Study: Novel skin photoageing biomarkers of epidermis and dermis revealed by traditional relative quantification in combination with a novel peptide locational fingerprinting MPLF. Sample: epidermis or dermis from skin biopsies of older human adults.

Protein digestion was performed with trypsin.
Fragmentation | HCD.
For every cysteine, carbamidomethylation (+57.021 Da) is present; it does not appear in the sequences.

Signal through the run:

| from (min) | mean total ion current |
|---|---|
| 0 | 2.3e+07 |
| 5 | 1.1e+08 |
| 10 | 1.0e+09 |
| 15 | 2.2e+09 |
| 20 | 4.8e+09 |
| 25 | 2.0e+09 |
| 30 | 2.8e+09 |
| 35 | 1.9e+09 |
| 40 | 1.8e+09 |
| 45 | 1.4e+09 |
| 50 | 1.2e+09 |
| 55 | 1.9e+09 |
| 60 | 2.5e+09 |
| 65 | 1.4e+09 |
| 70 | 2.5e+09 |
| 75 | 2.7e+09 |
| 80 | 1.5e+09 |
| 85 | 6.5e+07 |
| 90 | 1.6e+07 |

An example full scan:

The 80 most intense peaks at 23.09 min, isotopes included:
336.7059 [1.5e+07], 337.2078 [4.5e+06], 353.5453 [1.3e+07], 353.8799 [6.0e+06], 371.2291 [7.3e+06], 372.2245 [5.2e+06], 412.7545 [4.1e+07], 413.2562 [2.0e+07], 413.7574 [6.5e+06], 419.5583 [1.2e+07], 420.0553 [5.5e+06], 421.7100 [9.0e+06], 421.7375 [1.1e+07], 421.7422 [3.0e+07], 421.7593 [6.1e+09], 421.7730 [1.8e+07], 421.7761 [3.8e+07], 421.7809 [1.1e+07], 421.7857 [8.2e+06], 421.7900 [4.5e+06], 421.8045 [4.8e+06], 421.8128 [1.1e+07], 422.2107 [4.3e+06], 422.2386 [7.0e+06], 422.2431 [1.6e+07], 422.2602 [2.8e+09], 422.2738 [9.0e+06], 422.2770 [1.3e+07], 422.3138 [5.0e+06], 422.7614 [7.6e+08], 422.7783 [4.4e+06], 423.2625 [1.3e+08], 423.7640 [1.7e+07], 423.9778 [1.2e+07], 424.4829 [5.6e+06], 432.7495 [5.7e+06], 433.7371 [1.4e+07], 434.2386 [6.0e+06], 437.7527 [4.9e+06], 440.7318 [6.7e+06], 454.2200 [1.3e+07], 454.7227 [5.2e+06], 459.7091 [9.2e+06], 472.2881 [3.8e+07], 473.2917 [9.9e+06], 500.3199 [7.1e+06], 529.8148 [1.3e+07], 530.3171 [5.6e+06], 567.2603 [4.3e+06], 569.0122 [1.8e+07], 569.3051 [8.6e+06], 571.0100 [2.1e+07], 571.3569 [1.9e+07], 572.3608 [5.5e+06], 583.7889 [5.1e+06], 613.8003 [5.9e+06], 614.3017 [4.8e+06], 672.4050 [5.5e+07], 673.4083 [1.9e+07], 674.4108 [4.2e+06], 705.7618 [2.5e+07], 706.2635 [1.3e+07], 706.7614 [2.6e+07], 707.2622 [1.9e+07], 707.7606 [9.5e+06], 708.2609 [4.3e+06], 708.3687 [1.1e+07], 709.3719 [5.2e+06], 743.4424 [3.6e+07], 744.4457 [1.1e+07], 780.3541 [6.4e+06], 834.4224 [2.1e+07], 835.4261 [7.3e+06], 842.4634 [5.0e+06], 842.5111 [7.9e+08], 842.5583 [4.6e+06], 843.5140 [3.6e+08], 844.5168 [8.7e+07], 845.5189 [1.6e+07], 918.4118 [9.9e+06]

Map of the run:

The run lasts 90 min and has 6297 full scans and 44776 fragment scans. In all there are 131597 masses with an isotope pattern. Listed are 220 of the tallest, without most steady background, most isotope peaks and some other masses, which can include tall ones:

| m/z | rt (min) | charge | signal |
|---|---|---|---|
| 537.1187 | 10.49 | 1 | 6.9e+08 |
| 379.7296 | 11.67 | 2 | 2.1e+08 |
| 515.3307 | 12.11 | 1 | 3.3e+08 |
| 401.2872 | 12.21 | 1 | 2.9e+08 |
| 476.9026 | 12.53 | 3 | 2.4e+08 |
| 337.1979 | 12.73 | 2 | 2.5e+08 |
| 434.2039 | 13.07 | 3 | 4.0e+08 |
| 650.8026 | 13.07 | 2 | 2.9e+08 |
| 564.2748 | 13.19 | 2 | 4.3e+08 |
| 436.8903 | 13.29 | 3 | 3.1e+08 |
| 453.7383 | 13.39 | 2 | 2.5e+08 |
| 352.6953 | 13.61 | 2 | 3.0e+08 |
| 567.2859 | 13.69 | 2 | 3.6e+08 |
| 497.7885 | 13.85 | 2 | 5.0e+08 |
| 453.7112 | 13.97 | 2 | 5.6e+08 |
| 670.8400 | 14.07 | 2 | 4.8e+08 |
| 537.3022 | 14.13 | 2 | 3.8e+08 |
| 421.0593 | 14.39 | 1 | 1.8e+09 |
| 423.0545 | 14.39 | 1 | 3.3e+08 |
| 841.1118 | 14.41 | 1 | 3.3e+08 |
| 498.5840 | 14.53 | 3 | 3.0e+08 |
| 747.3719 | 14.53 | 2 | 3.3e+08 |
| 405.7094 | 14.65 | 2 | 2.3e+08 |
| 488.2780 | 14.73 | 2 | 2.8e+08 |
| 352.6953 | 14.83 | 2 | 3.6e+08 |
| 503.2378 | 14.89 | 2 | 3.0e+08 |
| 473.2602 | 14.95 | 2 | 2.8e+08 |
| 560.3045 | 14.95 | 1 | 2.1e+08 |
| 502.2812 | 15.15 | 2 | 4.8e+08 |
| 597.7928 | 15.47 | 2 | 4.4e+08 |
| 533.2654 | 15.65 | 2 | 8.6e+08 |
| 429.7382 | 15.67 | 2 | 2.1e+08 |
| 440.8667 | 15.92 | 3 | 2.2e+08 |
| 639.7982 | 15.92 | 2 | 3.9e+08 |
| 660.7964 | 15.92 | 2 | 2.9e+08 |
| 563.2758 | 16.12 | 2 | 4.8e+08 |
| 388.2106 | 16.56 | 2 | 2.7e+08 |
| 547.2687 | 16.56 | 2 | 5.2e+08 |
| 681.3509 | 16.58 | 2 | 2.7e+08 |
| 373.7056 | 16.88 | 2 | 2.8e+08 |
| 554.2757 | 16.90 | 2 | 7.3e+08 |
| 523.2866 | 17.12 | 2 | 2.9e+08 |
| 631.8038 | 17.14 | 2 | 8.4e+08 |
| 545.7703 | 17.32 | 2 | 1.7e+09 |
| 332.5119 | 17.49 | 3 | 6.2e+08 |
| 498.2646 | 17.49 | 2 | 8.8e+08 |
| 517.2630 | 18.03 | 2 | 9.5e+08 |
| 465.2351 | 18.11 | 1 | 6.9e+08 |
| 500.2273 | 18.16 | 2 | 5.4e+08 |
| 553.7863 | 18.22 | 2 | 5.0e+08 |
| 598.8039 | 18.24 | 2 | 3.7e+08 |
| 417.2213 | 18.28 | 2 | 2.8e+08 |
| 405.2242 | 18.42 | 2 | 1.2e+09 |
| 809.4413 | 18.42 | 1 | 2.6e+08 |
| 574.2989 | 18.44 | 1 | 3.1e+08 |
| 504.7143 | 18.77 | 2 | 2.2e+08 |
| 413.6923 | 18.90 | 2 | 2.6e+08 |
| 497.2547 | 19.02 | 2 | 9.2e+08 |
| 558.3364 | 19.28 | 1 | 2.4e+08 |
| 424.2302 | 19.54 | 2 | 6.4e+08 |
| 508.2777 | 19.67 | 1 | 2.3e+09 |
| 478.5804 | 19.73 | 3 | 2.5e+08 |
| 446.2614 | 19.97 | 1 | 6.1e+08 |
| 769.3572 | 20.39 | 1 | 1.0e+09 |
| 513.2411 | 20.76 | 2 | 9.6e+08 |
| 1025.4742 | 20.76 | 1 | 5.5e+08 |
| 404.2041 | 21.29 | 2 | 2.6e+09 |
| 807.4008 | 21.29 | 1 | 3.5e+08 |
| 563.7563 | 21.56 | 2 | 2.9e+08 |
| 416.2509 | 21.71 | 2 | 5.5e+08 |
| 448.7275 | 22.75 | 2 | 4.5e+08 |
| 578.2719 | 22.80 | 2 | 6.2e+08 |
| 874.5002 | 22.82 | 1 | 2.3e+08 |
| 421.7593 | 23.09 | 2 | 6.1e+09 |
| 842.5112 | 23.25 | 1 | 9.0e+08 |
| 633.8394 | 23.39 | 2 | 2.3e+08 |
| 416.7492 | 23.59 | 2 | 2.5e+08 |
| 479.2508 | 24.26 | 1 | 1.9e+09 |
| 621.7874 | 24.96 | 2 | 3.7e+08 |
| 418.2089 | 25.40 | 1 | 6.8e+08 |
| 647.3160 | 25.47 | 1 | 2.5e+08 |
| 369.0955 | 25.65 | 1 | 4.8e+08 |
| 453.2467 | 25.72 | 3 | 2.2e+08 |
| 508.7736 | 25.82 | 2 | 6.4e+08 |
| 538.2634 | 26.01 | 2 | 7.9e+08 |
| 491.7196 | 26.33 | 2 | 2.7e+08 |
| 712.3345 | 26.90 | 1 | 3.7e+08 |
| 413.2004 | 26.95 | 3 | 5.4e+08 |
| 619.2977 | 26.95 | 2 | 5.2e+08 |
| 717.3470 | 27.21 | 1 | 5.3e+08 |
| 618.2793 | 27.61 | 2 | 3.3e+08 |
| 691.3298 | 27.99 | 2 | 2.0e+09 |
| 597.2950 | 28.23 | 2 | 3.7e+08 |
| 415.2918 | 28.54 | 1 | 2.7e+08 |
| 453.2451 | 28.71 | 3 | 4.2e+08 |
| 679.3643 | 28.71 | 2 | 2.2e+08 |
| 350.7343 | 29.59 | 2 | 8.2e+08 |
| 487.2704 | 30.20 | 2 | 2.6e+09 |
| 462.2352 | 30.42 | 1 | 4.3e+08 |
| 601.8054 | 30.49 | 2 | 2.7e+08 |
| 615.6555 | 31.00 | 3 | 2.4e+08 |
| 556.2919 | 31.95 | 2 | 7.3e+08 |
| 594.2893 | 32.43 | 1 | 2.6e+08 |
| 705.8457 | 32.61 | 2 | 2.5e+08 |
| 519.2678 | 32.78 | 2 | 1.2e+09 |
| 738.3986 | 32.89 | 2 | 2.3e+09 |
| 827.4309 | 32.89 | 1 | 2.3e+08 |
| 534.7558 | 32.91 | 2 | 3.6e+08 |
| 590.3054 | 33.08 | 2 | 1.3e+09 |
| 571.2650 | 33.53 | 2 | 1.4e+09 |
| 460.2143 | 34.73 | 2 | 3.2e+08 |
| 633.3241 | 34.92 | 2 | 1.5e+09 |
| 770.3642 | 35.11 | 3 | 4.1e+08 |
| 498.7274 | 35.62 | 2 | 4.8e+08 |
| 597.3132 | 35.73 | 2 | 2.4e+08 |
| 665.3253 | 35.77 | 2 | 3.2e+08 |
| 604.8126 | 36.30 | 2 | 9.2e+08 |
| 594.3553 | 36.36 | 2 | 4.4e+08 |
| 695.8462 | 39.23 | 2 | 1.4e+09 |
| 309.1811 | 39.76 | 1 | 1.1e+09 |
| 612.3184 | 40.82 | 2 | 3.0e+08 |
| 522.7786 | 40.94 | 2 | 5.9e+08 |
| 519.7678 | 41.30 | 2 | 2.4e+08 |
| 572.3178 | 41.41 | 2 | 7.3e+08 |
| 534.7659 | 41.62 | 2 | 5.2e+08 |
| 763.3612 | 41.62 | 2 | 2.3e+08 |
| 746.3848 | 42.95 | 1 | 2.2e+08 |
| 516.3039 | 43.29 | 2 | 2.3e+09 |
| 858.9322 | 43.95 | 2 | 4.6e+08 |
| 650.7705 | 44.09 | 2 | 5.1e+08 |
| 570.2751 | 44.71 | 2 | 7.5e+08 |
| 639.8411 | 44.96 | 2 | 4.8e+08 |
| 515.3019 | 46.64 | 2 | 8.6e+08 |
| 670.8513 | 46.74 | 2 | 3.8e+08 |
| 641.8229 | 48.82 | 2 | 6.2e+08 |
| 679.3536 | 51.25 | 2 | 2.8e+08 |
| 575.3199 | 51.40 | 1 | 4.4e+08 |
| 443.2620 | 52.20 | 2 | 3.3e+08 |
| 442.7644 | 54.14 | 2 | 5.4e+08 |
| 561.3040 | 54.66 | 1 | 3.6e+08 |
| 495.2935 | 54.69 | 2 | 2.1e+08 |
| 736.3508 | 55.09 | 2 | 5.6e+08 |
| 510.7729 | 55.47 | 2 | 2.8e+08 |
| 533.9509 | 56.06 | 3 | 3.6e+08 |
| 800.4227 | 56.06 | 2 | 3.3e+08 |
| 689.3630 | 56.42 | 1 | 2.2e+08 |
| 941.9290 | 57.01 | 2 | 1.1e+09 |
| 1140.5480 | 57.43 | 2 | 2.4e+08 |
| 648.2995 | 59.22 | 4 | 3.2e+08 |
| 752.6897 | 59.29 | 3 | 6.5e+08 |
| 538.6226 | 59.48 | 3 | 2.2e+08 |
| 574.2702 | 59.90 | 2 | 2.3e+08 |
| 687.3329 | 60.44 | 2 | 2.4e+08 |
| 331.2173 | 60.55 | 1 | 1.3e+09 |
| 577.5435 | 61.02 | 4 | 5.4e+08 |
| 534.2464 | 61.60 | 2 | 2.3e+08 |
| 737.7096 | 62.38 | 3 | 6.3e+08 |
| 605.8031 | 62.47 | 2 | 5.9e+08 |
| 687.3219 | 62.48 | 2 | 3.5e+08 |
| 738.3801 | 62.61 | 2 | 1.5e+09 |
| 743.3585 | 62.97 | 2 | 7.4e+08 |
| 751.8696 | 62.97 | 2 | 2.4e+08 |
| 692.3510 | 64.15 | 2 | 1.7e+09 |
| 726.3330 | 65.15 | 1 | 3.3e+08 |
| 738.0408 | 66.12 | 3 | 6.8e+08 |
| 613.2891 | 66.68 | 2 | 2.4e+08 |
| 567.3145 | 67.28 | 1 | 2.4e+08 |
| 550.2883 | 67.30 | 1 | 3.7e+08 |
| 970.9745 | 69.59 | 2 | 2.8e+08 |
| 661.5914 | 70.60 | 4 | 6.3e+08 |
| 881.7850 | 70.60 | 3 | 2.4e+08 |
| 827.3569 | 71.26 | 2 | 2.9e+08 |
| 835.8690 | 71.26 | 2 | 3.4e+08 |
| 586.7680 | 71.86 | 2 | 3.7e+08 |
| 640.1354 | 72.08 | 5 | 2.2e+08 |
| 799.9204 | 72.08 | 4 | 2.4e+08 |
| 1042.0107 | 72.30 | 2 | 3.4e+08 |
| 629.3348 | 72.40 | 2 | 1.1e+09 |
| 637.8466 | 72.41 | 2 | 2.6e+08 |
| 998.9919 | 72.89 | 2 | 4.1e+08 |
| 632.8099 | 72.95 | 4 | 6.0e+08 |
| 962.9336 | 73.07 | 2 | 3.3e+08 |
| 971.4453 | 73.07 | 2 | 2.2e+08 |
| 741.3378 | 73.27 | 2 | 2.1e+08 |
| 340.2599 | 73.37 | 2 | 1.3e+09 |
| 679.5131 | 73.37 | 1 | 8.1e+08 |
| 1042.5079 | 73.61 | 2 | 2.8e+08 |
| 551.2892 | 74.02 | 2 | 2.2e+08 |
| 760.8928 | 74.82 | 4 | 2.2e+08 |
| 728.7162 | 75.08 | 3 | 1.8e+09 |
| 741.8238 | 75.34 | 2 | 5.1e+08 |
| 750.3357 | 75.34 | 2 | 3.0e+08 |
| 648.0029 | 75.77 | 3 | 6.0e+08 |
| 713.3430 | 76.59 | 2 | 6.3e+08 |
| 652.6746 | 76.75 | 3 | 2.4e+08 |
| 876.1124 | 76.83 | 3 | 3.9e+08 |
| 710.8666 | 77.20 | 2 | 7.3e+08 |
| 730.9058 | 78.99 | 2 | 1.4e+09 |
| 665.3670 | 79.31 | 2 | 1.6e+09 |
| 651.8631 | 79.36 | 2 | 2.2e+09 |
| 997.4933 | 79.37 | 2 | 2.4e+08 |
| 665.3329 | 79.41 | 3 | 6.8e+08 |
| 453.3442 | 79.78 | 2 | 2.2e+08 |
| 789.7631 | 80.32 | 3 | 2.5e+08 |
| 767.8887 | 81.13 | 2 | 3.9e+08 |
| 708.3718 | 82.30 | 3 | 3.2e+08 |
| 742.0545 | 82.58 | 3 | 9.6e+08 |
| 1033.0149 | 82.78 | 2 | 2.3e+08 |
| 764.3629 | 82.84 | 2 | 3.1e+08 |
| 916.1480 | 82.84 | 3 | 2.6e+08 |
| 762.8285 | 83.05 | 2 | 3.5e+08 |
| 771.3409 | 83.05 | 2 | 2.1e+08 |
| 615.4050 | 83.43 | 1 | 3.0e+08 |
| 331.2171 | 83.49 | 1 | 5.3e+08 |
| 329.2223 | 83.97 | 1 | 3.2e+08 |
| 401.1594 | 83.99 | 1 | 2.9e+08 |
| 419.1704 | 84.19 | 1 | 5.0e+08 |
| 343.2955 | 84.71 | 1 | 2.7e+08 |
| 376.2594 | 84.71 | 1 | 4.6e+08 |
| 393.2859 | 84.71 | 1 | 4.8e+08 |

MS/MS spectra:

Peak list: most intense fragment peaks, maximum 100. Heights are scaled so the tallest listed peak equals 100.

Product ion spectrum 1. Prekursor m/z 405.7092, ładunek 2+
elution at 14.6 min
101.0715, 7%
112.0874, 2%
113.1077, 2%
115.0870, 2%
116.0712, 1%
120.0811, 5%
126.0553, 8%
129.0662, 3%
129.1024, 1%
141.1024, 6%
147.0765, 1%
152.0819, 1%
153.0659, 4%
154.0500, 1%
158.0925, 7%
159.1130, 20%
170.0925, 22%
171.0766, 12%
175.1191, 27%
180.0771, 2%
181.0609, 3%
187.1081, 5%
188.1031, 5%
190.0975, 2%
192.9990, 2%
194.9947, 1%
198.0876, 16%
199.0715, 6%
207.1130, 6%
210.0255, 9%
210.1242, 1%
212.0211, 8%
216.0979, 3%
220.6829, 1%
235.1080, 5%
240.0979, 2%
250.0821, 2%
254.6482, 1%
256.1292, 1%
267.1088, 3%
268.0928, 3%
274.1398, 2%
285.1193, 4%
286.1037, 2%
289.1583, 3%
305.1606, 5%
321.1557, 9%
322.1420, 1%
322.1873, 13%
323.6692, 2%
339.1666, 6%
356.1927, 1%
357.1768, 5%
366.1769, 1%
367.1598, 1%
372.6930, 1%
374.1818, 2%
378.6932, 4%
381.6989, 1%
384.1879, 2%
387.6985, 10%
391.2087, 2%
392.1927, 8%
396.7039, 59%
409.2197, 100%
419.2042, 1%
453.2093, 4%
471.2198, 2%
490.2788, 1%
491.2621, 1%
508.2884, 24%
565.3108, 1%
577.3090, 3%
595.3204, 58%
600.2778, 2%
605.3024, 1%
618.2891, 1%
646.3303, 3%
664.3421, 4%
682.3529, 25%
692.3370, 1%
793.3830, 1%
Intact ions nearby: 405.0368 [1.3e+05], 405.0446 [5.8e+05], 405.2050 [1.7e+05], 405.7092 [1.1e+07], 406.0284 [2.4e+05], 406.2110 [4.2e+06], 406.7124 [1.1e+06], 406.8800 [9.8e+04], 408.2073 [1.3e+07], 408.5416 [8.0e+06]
Matched peaks: {"y3": 409.2197, "p-H2O++": 396.7039, "y5": 595.3204, "y1": 175.1191, "y6": 682.3529, "y4": 508.2884, "int SV-CO": 159.1130, "b2-H2O": 198.0876, "y2": 322.1873, "y3-NH3": 392.1927, "y1-NH3": 158.0925, "a1": 101.0715, "int SF-CO": 207.1130, "b2-NH3": 199.0715, "F immonium": 120.0811, "a2": 188.1031, "int SF": 235.1080, "y2-NH3": 305.1606, "int SV": 187.1081, "y6-H2O": 664.3421, "b3-H2O": 285.1193, "b2": 216.0979, "y5-H2O++": 289.1583, "y5-H2O": 577.3090, "b5-H2O": 471.2198, "R-NH3 immonium": 112.0874, "b4-H2O": 384.1879, "b3-NH3": 286.1037, "int SSV": 274.1398, "y3-H2O": 391.2087, "y4++": 254.6482, "int SSV-H2O": 256.1292, "y4-H2O": 490.2788, "b6-H2O": 618.2891, "y4-NH3": 491.2621}
Shortlist:
1) QSSVSFR (very strong)

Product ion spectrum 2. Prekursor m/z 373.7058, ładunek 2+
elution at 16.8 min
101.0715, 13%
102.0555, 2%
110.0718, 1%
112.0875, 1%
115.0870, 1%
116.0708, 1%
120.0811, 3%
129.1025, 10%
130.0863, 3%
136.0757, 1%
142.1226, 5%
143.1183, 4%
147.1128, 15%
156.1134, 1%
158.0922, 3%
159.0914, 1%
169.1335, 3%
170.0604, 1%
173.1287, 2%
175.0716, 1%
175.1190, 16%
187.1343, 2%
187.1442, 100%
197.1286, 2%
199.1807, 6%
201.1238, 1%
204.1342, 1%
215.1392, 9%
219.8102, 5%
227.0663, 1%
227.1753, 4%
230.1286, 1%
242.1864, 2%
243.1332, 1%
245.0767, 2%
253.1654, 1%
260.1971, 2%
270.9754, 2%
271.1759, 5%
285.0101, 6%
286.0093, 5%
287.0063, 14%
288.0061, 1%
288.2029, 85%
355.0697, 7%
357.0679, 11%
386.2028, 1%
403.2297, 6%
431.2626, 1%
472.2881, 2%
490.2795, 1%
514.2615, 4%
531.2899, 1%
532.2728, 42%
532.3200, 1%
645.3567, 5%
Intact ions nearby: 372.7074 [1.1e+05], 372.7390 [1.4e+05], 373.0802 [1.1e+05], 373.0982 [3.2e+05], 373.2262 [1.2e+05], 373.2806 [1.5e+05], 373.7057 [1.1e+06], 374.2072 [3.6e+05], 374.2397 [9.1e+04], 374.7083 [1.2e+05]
Matched peaks: {"a2": 187.1442, "y5": 532.2728, "y1": 147.1128, "Q immonium": 101.0715, "y1-H2O": 129.1025, "b2": 215.1392, "y4": 403.2297, "y6": 645.3567, "y5-H2O": 514.2615, "y1-NH3": 130.0863, "b2-H2O": 197.1286, "E immonium": 102.0555, "y4-NH3": 386.2028, "int LE": 243.1332, "y2": 204.1342}
Shortlist:
1) TLEQAGK (very strong)

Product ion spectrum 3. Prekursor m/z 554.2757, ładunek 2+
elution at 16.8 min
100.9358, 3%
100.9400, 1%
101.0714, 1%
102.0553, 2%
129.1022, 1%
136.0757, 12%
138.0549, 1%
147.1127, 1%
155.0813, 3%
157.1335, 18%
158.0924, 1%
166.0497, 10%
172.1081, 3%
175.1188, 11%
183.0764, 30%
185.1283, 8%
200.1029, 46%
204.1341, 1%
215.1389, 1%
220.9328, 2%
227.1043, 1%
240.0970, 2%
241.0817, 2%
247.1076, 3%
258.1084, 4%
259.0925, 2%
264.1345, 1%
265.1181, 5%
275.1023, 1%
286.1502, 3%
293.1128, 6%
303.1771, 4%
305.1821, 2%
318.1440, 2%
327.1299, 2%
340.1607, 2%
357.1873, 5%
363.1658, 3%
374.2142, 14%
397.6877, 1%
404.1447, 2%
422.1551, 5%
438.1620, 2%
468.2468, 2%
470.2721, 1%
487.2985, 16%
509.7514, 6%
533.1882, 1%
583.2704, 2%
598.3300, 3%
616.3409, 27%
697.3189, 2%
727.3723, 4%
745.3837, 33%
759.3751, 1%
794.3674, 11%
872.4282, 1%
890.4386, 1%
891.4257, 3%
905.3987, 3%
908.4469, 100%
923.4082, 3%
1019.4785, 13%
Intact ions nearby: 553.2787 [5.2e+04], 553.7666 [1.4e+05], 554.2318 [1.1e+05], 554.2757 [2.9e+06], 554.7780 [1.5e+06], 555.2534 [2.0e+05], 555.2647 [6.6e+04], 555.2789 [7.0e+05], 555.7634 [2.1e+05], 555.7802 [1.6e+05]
Matched peaks: {"y7": 908.4469, "b2": 200.1029, "y6": 745.3837, "b2-NH3": 183.0764, "y5": 616.3409, "int IA-CO": 157.1335, "y4": 487.2985, "y3": 374.2142, "y8-NH3": 1019.4785, "Y immonium": 136.0757, "y1": 175.1188, "int IA": 185.1283, "int YE": 293.1128, "y8-H2O++": 509.7514, "int YEE": 422.1551, "int YE-CO": 265.1181, "y3-NH3": 357.1873, "y2": 303.1771, "y6-H2O": 727.3723, "y2-NH3": 286.1502, "a2": 172.1081, "b3": 363.1658, "y7-NH3": 891.4257, "y5-H2O": 598.3300, "E immonium": 102.0553, "int YEE-H2O": 404.1447, "int EE": 259.0925, "int EE-H2O": 241.0817, "y4-NH3": 470.2721, "y1-NH3": 158.0924, "int YE-H2O": 275.1023, "y7-H2O": 890.4386, "Q immonium": 101.0714}
Shortlist:
1) AQYEEIAQR (very strong)

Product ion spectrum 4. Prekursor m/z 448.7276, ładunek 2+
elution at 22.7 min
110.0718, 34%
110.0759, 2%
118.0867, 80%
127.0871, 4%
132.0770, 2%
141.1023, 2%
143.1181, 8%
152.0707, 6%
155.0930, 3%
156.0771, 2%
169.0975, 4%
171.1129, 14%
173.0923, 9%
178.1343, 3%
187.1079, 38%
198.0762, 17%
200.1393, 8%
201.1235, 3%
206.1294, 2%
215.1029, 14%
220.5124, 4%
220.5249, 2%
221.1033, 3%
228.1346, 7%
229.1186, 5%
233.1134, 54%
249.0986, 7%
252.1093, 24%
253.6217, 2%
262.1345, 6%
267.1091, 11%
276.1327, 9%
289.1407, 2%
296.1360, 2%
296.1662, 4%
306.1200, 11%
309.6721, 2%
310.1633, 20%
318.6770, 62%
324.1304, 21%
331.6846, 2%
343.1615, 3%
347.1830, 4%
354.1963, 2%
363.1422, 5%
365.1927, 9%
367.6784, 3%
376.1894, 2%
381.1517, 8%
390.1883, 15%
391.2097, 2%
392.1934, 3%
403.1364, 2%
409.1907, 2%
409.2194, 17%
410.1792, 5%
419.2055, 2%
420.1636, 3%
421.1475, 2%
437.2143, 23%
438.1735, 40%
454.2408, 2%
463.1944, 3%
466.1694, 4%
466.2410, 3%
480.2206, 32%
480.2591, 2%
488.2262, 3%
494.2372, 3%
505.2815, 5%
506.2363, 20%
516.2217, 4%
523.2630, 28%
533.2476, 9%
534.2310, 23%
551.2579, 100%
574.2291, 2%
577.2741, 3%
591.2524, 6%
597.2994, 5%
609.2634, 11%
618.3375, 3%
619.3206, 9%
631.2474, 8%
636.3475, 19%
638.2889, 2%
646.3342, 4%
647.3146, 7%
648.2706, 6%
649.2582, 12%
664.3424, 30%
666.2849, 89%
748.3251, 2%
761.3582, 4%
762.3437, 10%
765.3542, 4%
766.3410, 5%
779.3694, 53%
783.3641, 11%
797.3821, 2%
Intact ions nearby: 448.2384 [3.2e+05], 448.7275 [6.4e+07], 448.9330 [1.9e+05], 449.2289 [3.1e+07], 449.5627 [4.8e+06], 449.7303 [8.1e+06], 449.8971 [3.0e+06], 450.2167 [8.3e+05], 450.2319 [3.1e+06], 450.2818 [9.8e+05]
Matched peaks: {"b5": 551.2579, "y1": 118.0867, "y2": 233.1134, "b7": 779.3694, "int GEHN": 438.1735, "H immonium": 110.0718, "int HNID": 480.2206, "b6": 664.3424, "a5": 523.2630, "int HN": 252.1093, "b5-NH3": 534.2310, "b4": 437.2143, "int GEH": 324.1304, "a6": 636.3475, "a4": 409.2194, "b7++": 390.1883, "y2-H2O": 215.1029, "b2": 171.1129, "int GEH-H2O": 306.1200, "y7": 783.3641, "int EH": 267.1091, "b7-NH3": 762.3437, "b5-H2O": 533.2476, "b5++": 276.1327, "int HNI": 365.1927, "int EHN": 381.1517, "int NI-CO": 200.1393, "a2": 143.1181, "int EH-H2O": 249.0986, "int NI": 228.1346, "b6-NH3": 647.3146, "y7-NH3": 766.3410, "int ID": 229.1186, "int EHN-H2O": 363.1422, "y5": 597.2994, "b7-H2O": 761.3582, "y7-H2O": 765.3542, "b6-H2O": 646.3342, "int NID": 343.1615, "int EHNI": 494.2372, "int ID-CO": 201.1235, "b4-H2O": 419.2055}
Shortlist:
1) LGEHNIDV (very strong)

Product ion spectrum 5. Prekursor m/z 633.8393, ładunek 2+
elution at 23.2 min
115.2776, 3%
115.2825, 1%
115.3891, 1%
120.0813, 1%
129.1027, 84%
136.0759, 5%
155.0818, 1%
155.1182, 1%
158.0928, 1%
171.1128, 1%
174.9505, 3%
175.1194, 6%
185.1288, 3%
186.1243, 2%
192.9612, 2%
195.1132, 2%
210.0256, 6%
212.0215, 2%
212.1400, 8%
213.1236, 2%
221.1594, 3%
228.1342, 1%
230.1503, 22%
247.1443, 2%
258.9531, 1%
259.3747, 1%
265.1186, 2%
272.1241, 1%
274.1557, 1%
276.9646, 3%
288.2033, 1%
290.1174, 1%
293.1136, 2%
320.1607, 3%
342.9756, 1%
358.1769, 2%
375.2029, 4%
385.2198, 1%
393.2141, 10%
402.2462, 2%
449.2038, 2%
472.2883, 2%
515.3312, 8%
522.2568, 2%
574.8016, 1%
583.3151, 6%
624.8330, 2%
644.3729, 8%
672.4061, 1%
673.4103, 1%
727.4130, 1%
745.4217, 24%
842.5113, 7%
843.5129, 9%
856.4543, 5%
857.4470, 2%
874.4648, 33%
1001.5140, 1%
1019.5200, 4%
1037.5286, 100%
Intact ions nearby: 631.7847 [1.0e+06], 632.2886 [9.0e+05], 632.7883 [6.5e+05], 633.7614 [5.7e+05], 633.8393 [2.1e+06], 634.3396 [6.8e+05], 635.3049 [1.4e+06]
Matched peaks: {"y8": 1037.5286, "y7": 874.4648, "y6": 745.4217, "b2": 230.1503, "b3": 393.2141, "y4": 515.3312, "y5": 644.3729, "b2-H2O": 212.1400, "y1": 175.1194, "y9++": 583.3151, "y7-H2O": 856.4543, "Y immonium": 136.0759, "b3-H2O": 375.2029, "y8-H2O": 1019.5200, "p-H2O++": 624.8330, "y3": 402.2462, "int YE-CO": 265.1186, "int YE": 293.1136, "b4": 522.2568, "b2-NH3": 213.1236, "y3-NH3": 385.2198, "y2": 288.2033, "y6-H2O": 727.4130, "y1-NH3": 158.0928, "int LN": 228.1342, "y9-NH3++": 574.8016}
Shortlist:
1) TKYETELNLR (very strong)

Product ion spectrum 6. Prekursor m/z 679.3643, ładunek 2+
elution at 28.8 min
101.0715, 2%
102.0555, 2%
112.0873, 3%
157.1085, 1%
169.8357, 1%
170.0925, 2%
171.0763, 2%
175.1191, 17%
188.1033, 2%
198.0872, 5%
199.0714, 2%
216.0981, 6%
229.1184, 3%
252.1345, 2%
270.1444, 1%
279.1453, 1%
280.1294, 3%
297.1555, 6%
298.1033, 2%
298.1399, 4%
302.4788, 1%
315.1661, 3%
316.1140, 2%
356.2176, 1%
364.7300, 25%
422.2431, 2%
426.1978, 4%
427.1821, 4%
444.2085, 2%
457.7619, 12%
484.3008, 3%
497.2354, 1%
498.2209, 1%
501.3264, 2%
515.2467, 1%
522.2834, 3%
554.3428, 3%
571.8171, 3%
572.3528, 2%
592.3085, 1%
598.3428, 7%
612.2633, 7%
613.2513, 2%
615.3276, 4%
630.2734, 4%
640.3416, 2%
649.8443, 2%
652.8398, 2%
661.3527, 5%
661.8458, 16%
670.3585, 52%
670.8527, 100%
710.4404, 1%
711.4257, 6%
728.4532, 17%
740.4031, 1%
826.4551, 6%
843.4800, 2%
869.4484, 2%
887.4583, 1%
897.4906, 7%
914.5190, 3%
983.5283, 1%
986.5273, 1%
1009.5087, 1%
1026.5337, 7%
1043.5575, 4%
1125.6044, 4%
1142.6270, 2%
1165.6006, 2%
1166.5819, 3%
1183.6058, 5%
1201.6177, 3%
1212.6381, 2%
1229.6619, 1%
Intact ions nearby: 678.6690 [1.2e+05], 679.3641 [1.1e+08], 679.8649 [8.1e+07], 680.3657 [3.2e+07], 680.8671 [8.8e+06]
Matched peaks: {"p-NH3++": 670.8527, "p-H2O++": 670.3585, "y6++": 364.7300, "y6": 728.4532, "y1": 175.1191, "y8++": 457.7619, "y8-NH3": 897.4906, "y9-NH3": 1026.5337, "y5-NH3": 598.3428, "b6-H2O": 612.2633, "y7-NH3": 826.4551, "b2": 216.0981, "y6-NH3": 711.4257, "b3-H2O": 297.1555, "b11": 1183.6058, "b2-H2O": 198.0872, "y11++": 615.3276, "b6": 630.2734, "b4-NH3": 427.1821, "y10-NH3": 1125.6044, "b4-H2O": 426.1978, "b3-NH3": 298.1399, "y9": 1043.5575, "y10++": 571.8171, "b3": 315.1661, "R-NH3 immonium": 112.0873, "y4-NH3": 484.3008, "y8": 914.5190, "b11-NH3": 1166.5819, "y9++": 522.2834, "int VE": 229.1184, "a2": 188.1033, "y7": 843.4800, "a1": 101.0715, "b6-NH3": 613.2513, "y11-NH3": 1212.6381, "y4": 501.3264, "b11-H2O": 1165.6006, "y7++": 422.2431, "b2-NH3": 199.0714, "int EAD": 316.1140, "y10": 1142.6270, "b4": 444.2085, "E immonium": 102.0555, "int EAD-H2O": 298.1033, "y1-H2O": 157.1085, "b5-H2O": 497.2354, "y6-NH3++": 356.2176, "b5-NH3": 498.2209, "b11++": 592.3085, "b5": 515.2467, "y11": 1229.6619}
Shortlist:
1) QSVEADINGLRR (very strong)

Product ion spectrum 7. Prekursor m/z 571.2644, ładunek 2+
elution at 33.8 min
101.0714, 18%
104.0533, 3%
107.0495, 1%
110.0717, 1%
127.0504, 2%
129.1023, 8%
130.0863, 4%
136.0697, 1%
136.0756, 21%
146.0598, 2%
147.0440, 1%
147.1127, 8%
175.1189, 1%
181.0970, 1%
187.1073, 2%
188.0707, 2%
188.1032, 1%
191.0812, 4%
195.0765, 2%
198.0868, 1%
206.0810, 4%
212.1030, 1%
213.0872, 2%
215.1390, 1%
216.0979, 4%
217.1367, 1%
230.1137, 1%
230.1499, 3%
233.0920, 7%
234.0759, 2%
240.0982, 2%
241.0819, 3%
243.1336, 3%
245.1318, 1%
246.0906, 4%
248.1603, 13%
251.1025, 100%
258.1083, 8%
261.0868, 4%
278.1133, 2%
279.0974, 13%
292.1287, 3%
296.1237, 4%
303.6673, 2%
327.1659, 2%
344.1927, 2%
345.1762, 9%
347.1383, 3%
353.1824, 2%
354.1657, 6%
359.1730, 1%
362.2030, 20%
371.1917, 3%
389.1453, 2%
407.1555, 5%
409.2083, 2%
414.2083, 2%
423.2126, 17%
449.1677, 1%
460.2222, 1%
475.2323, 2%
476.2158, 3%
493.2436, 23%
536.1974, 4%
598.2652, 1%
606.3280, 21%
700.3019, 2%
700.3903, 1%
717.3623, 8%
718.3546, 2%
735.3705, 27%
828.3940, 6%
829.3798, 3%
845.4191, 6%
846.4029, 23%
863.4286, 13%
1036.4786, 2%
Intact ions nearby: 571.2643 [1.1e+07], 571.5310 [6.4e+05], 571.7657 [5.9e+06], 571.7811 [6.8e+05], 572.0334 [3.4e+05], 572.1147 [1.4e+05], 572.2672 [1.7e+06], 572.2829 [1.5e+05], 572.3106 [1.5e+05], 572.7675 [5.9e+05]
Matched peaks: {"a2": 251.1025, "y6": 735.3705, "y4": 493.2436, "y7-NH3": 846.4029, "y5": 606.3280, "Y immonium": 136.0756, "y3": 362.2030, "Q immonium": 101.0714, "y7-H2O++": 423.2126, "y2": 248.1603, "b2": 279.0974, "y7": 863.4286, "y3-NH3": 345.1762, "y1": 147.1127, "y1-H2O": 129.1023, "int QE": 258.1083, "y6-H2O": 717.3623, "y7-H2O": 845.4191, "b3": 407.1555, "int MN": 246.0906, "y1-NH3": 130.0863, "b4": 536.1974, "b2-H2O": 261.0868, "int NT": 216.0979, "y2-H2O": 230.1499, "int QEL": 371.1917, "M immonium": 104.0533, "int EL": 243.1336, "int YQ": 292.1287, "y4-NH3": 476.2158, "int MNT": 347.1383, "y4-H2O": 475.2323, "y3-H2O": 344.1927, "int QE-H2O": 240.0982, "y5++": 303.6673, "int QEL-H2O": 353.1824, "b3-H2O": 389.1453, "int QE-CO": 230.1137, "int LM": 245.1318, "int LMN": 359.1730, "int LMNT": 460.2222, "int EL-CO": 215.1390, "int LM-CO": 217.1367, "int NT-H2O": 198.0868, "int NT-CO": 188.1032}
Shortlist:
1) DYQELMNTK (very strong)

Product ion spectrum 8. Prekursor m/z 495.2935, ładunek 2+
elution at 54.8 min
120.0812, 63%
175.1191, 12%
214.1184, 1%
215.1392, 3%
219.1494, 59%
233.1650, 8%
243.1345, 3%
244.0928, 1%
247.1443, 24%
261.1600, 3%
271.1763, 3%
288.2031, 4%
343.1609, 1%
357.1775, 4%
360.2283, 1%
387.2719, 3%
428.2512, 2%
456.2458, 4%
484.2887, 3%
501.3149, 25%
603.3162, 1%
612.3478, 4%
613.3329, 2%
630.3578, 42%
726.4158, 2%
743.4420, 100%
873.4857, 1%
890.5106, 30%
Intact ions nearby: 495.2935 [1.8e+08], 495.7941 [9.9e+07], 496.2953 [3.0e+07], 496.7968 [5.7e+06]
Matched peaks: {"y6": 743.4420, "F immonium": 120.0812, "a2": 219.1494, "y5": 630.3578, "y7": 890.5106, "y4": 501.3149, "b2": 247.1443, "y1": 175.1191, "int FL-CO": 233.1650, "int LEN": 357.1775, "y2": 288.2031, "y5-H2O": 612.3478, "int LENV": 456.2458, "y3": 387.2719, "int LE": 243.1345, "y2-NH3": 271.1763, "int FL": 261.1600, "int LE-CO": 215.1392, "y4-NH3": 484.2887, "y6-NH3": 726.4158, "y5-NH3": 613.3329, "int NV": 214.1184, "int ENV": 343.1609, "y7-NH3": 873.4857, "b3": 360.2283, "int EN": 244.0928, "b5": 603.3162}
Shortlist:
1) VFLENVIR (very strong)

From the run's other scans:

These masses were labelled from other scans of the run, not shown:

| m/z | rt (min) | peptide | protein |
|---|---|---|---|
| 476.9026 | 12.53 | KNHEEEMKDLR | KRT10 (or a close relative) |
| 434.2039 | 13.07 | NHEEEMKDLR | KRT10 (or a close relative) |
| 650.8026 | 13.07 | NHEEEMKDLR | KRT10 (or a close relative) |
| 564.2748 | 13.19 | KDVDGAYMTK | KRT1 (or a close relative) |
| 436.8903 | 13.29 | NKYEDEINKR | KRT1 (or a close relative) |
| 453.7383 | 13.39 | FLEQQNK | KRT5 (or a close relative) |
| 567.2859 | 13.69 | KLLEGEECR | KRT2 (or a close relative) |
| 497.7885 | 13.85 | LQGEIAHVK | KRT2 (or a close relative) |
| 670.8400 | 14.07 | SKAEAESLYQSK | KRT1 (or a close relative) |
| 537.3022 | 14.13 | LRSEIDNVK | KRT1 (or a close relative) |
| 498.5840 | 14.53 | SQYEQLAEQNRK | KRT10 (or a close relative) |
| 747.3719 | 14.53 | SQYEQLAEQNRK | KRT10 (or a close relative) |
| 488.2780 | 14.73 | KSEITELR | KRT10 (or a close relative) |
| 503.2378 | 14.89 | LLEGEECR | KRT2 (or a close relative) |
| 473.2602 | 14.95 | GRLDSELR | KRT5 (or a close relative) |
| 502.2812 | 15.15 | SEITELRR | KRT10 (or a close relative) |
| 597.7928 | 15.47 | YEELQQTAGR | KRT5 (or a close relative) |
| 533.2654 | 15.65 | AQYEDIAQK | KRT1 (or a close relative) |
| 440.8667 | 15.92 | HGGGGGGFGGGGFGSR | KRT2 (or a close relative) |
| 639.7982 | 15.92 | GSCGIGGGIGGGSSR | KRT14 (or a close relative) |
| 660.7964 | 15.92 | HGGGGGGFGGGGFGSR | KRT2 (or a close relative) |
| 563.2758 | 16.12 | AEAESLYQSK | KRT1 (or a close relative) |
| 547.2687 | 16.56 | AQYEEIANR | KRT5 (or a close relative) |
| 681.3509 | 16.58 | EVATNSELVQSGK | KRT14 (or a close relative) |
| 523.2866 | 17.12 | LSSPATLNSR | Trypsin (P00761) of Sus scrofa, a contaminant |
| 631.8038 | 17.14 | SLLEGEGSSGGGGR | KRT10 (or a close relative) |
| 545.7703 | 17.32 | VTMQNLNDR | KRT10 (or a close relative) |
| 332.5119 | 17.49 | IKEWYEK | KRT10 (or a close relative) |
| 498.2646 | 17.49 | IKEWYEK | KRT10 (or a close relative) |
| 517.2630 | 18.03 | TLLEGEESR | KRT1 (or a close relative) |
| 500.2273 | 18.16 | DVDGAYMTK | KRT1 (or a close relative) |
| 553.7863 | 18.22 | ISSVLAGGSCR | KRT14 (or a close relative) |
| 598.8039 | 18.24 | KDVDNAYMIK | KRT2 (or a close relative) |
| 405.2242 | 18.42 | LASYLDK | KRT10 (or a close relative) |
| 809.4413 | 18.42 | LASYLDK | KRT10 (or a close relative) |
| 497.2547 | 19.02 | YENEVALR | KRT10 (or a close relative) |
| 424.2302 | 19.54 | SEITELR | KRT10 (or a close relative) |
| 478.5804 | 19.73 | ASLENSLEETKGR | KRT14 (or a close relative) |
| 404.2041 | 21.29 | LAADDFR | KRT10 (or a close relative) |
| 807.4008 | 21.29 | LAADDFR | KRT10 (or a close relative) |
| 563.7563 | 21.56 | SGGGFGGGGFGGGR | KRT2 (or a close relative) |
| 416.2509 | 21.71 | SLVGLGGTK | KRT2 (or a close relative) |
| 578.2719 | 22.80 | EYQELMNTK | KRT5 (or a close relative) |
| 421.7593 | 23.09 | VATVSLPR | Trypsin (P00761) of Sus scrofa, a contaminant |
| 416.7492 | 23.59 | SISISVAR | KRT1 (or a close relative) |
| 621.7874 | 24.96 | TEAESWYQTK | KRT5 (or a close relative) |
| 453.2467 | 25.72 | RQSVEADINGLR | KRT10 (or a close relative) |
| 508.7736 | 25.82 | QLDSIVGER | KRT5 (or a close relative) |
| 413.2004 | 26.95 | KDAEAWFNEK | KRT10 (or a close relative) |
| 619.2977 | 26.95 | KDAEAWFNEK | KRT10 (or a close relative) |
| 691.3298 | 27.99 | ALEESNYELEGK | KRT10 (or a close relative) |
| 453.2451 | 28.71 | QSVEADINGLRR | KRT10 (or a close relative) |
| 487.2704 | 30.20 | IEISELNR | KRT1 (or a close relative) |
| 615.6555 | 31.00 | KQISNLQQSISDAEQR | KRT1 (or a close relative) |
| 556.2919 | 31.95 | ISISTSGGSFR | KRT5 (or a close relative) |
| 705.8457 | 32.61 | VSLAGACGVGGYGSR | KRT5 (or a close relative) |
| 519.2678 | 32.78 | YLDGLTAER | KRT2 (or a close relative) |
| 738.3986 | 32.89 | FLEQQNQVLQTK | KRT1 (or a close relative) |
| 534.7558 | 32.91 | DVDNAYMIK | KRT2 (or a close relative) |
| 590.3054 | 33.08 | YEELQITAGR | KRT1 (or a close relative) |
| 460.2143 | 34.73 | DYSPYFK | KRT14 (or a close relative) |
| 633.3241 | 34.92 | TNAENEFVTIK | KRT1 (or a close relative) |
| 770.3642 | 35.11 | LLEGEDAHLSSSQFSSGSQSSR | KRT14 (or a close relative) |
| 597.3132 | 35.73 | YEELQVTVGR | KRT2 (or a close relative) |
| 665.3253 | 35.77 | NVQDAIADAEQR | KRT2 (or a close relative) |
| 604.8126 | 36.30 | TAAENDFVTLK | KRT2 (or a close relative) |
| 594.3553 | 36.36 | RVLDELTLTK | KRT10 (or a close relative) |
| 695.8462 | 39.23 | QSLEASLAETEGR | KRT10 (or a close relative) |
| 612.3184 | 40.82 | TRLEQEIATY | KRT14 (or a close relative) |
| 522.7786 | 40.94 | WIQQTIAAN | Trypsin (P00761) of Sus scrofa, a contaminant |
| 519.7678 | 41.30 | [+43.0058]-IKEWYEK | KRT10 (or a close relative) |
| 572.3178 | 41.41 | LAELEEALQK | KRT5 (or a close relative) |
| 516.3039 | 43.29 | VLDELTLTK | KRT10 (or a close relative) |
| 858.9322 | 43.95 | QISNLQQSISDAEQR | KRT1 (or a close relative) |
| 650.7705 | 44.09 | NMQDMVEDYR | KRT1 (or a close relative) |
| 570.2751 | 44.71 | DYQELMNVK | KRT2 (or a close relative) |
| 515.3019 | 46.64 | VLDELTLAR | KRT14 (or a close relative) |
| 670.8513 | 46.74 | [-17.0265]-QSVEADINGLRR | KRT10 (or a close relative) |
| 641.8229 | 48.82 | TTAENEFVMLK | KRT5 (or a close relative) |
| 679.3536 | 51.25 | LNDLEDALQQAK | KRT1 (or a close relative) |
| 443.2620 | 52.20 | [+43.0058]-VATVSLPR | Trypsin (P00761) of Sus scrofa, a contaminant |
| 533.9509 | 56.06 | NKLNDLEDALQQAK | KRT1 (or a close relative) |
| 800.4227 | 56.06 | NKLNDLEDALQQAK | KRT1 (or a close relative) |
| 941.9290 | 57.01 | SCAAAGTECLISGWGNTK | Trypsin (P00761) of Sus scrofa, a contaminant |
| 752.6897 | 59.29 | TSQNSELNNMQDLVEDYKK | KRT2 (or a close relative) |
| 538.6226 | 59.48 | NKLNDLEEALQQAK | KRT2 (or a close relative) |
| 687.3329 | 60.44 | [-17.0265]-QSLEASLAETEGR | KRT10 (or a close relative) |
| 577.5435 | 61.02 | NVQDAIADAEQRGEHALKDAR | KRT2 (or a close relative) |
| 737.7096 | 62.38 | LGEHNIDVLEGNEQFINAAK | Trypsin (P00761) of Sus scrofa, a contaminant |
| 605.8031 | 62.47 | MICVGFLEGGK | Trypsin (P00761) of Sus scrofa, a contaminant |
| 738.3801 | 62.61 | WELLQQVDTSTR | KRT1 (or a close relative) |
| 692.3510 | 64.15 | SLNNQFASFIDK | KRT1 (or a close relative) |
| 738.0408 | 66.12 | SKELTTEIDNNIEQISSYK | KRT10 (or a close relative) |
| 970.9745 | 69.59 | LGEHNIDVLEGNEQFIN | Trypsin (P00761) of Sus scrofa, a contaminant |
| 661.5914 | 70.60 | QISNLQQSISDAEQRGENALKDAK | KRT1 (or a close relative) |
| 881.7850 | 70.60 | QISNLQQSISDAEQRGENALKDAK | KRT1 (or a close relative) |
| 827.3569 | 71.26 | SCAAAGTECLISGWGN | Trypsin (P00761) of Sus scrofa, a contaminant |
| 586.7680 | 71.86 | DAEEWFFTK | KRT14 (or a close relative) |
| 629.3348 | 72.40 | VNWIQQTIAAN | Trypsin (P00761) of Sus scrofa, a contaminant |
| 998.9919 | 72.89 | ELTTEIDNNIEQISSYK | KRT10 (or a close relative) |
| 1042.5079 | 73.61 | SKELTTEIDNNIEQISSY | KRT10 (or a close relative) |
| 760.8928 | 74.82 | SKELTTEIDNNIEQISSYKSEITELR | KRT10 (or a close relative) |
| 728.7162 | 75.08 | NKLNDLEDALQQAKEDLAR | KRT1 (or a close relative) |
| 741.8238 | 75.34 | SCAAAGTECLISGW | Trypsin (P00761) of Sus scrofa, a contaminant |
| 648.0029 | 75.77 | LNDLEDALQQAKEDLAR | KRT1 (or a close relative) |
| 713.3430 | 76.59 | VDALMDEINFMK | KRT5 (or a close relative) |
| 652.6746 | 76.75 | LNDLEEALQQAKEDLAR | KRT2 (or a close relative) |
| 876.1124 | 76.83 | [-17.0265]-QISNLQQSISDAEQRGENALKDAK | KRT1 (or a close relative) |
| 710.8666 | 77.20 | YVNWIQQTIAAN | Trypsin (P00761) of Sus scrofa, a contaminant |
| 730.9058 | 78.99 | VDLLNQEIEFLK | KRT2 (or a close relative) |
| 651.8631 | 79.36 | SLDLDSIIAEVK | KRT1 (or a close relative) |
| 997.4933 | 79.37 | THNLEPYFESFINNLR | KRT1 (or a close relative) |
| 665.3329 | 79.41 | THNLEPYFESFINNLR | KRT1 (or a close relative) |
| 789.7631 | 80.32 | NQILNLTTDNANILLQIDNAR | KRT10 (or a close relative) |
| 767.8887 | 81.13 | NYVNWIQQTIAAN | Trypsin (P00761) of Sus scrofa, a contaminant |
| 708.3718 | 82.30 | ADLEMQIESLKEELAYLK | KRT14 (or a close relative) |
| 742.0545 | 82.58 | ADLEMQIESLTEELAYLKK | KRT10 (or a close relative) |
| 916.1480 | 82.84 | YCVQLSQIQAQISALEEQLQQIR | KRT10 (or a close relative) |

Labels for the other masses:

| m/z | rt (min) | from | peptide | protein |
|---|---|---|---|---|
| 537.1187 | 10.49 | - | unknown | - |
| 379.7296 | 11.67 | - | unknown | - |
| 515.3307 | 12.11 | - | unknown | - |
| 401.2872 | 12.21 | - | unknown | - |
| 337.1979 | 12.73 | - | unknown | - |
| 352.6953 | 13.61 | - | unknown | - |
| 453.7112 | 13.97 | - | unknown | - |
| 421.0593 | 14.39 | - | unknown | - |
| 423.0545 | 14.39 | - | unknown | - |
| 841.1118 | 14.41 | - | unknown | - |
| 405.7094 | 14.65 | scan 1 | QSSVSFR | KRT5 (or a close relative) |
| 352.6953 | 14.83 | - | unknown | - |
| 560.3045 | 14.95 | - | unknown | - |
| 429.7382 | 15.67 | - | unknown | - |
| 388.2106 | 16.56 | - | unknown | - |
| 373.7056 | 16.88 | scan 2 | TLEQAGK | SBSN |
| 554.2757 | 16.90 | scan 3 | AQYEEIAQR | KRT2 (or a close relative) |
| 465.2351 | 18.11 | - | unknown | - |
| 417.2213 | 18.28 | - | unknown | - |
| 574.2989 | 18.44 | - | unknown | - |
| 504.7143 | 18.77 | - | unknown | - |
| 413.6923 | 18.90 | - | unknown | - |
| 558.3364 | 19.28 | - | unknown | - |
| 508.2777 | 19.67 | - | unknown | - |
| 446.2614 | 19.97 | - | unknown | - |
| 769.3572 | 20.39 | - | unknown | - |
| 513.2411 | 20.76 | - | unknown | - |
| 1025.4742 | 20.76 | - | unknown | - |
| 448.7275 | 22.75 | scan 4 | LGEHNIDV | Trypsin (P00761) of Sus scrofa, a contaminant |
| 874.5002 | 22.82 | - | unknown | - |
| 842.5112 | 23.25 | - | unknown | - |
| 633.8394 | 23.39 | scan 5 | TKYETELNLR | KRT14 (or a close relative) |
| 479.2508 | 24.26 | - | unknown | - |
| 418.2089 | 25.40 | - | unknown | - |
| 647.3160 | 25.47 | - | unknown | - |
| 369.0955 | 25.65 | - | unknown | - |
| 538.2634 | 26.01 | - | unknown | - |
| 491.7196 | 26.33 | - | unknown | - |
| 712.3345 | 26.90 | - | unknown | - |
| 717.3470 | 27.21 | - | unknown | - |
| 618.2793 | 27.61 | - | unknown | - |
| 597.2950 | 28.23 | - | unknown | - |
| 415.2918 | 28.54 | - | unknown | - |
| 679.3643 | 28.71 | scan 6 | QSVEADINGLRR | KRT10 (or a close relative) |
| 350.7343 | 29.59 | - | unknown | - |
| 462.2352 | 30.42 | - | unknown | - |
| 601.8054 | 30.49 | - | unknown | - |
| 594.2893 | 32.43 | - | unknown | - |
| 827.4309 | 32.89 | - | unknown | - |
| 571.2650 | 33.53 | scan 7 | DYQELMNTK | KRT1 (or a close relative) |
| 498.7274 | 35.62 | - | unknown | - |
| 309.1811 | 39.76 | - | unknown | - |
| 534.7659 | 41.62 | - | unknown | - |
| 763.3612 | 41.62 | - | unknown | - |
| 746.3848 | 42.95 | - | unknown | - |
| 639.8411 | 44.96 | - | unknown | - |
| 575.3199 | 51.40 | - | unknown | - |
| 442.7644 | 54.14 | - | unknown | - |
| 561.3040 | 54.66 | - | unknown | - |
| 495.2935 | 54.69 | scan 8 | VFLENVIR | H4C1 |
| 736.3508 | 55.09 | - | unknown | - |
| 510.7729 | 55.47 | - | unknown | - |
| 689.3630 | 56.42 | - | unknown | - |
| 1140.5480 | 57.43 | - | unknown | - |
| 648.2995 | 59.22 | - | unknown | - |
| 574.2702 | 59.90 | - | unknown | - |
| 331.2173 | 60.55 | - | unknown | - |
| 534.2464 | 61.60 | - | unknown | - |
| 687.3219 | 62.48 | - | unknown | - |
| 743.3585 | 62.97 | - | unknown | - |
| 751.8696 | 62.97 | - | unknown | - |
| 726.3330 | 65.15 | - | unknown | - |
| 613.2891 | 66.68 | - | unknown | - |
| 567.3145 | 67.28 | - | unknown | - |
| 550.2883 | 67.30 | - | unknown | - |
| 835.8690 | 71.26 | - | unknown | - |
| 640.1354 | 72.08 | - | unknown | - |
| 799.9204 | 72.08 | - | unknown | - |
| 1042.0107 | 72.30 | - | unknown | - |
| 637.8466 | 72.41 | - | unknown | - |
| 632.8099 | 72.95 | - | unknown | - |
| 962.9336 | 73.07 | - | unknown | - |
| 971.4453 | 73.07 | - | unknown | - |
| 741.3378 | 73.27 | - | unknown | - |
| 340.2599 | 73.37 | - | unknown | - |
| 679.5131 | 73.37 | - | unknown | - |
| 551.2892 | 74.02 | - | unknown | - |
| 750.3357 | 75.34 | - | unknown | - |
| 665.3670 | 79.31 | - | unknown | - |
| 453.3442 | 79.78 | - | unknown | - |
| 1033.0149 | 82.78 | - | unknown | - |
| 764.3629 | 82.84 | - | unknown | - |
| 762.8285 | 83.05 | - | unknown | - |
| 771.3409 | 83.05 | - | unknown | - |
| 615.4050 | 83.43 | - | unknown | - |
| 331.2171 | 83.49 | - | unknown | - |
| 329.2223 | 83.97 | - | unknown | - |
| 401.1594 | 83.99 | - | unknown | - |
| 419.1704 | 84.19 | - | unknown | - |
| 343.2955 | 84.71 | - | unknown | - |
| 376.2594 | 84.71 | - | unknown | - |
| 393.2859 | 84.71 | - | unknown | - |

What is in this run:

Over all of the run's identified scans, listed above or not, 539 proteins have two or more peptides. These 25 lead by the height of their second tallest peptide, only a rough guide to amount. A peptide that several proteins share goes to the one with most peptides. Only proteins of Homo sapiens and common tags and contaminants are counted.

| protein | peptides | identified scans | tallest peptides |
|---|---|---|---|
| Keratin, type I cytoskeletal 10 (KRT10, P13645) | 196 | 1212 | 2.6e+09 2.3e+09 2.0e+09 |
| Keratin, type II cytoskeletal 1 (KRT1, P04264) | 186 | 1201 | 2.6e+09 2.3e+09 2.2e+09 |
| Keratin, type II cytoskeletal 2 epidermal (KRT2, P35908) | 154 | 762 | 1.4e+09 1.2e+09 9.2e+08 |
| Trypsin (P00761, Sus scrofa), a common contaminant | 76 | 467 | 6.1e+09 1.1e+09 1.1e+09 |
| Keratin, type II cytoskeletal 5 (KRT5, P13647) | 106 | 505 | 7.5e+08 7.3e+08 7.3e+08 |
| Keratin, type I cytoskeletal 14 (KRT14, P02533) | 112 | 475 | 8.6e+08 5.0e+08 4.5e+08 |
| Histone H2A type 1-D (H2AC7, P20671) (or a close relative) | 10 | 25 | 3.7e+08 2.2e+08 8.1e+07 |
| Histone H3.3 (H3-3A, P84243) (or a close relative) | 7 | 16 | 1.7e+08 1.4e+08 6.1e+07 |
| Histone H4 (H4C1, P62805) | 12 | 28 | 2.1e+08 1.2e+08 7.1e+07 |
| Albumin (ALB, P02769, Bos taurus), a common contaminant | 49 | 112 | 1.1e+08 1.0e+08 6.5e+07 |
| Histone H2B type 1-D (H2BC5, P58876) (or a close relative) | 14 | 30 | 3.2e+08 9.0e+07 5.2e+07 |
| Albumin (ALB, P02768) | 58 | 115 | 9.8e+07 8.9e+07 7.3e+07 |
| Galectin-7 (LGALS7, P47929) | 15 | 48 | 8.6e+07 7.0e+07 2.2e+07 |
| Actin, cytoplasmic 2 (ACTG1, P63261) | 37 | 74 | 8.1e+07 6.9e+07 5.7e+07 |
| Desmoplakin (DSP, P15924) | 233 | 438 | 6.6e+07 6.1e+07 6.1e+07 |
| Keratin, type I cytoskeletal 15 (KRT15, P19012) | 28 | 63 | 8.0e+07 4.3e+07 4.3e+07 |
| Keratin, type II cytoskeletal 1b (KRT77, Q7Z794) | 28 | 49 | 4.7e+07 4.3e+07 4.0e+07 |
| Hemoglobin subunit beta (HBB, P68871) | 16 | 35 | 9.0e+07 4.3e+07 4.0e+07 |
| Hemoglobin subunit alpha (HBA1, P69905) | 8 | 21 | 4.2e+07 4.0e+07 3.9e+07 |
| Junction plakoglobin (JUP, P14923) | 47 | 100 | 5.3e+07 3.8e+07 3.7e+07 |
| Desmoglein-1 (DSG1, Q02413) | 34 | 58 | 4.7e+07 3.7e+07 3.5e+07 |
| Plakophilin-1 (PKP1, Q13835) | 47 | 94 | 3.3e+07 2.9e+07 2.6e+07 |
| Filaggrin-2 (FLG2, Q5D862) | 59 | 92 | 1.3e+08 2.6e+07 2.3e+07 |
| Heat shock protein beta-1 (HSPB1, P04792) | 18 | 33 | 3.7e+07 2.6e+07 2.0e+07 |
| Elongation factor 1-alpha 1 (EEF1A1, P68104) (or a close relative) | 14 | 24 | 4.8e+07 2.6e+07 2.5e+07 |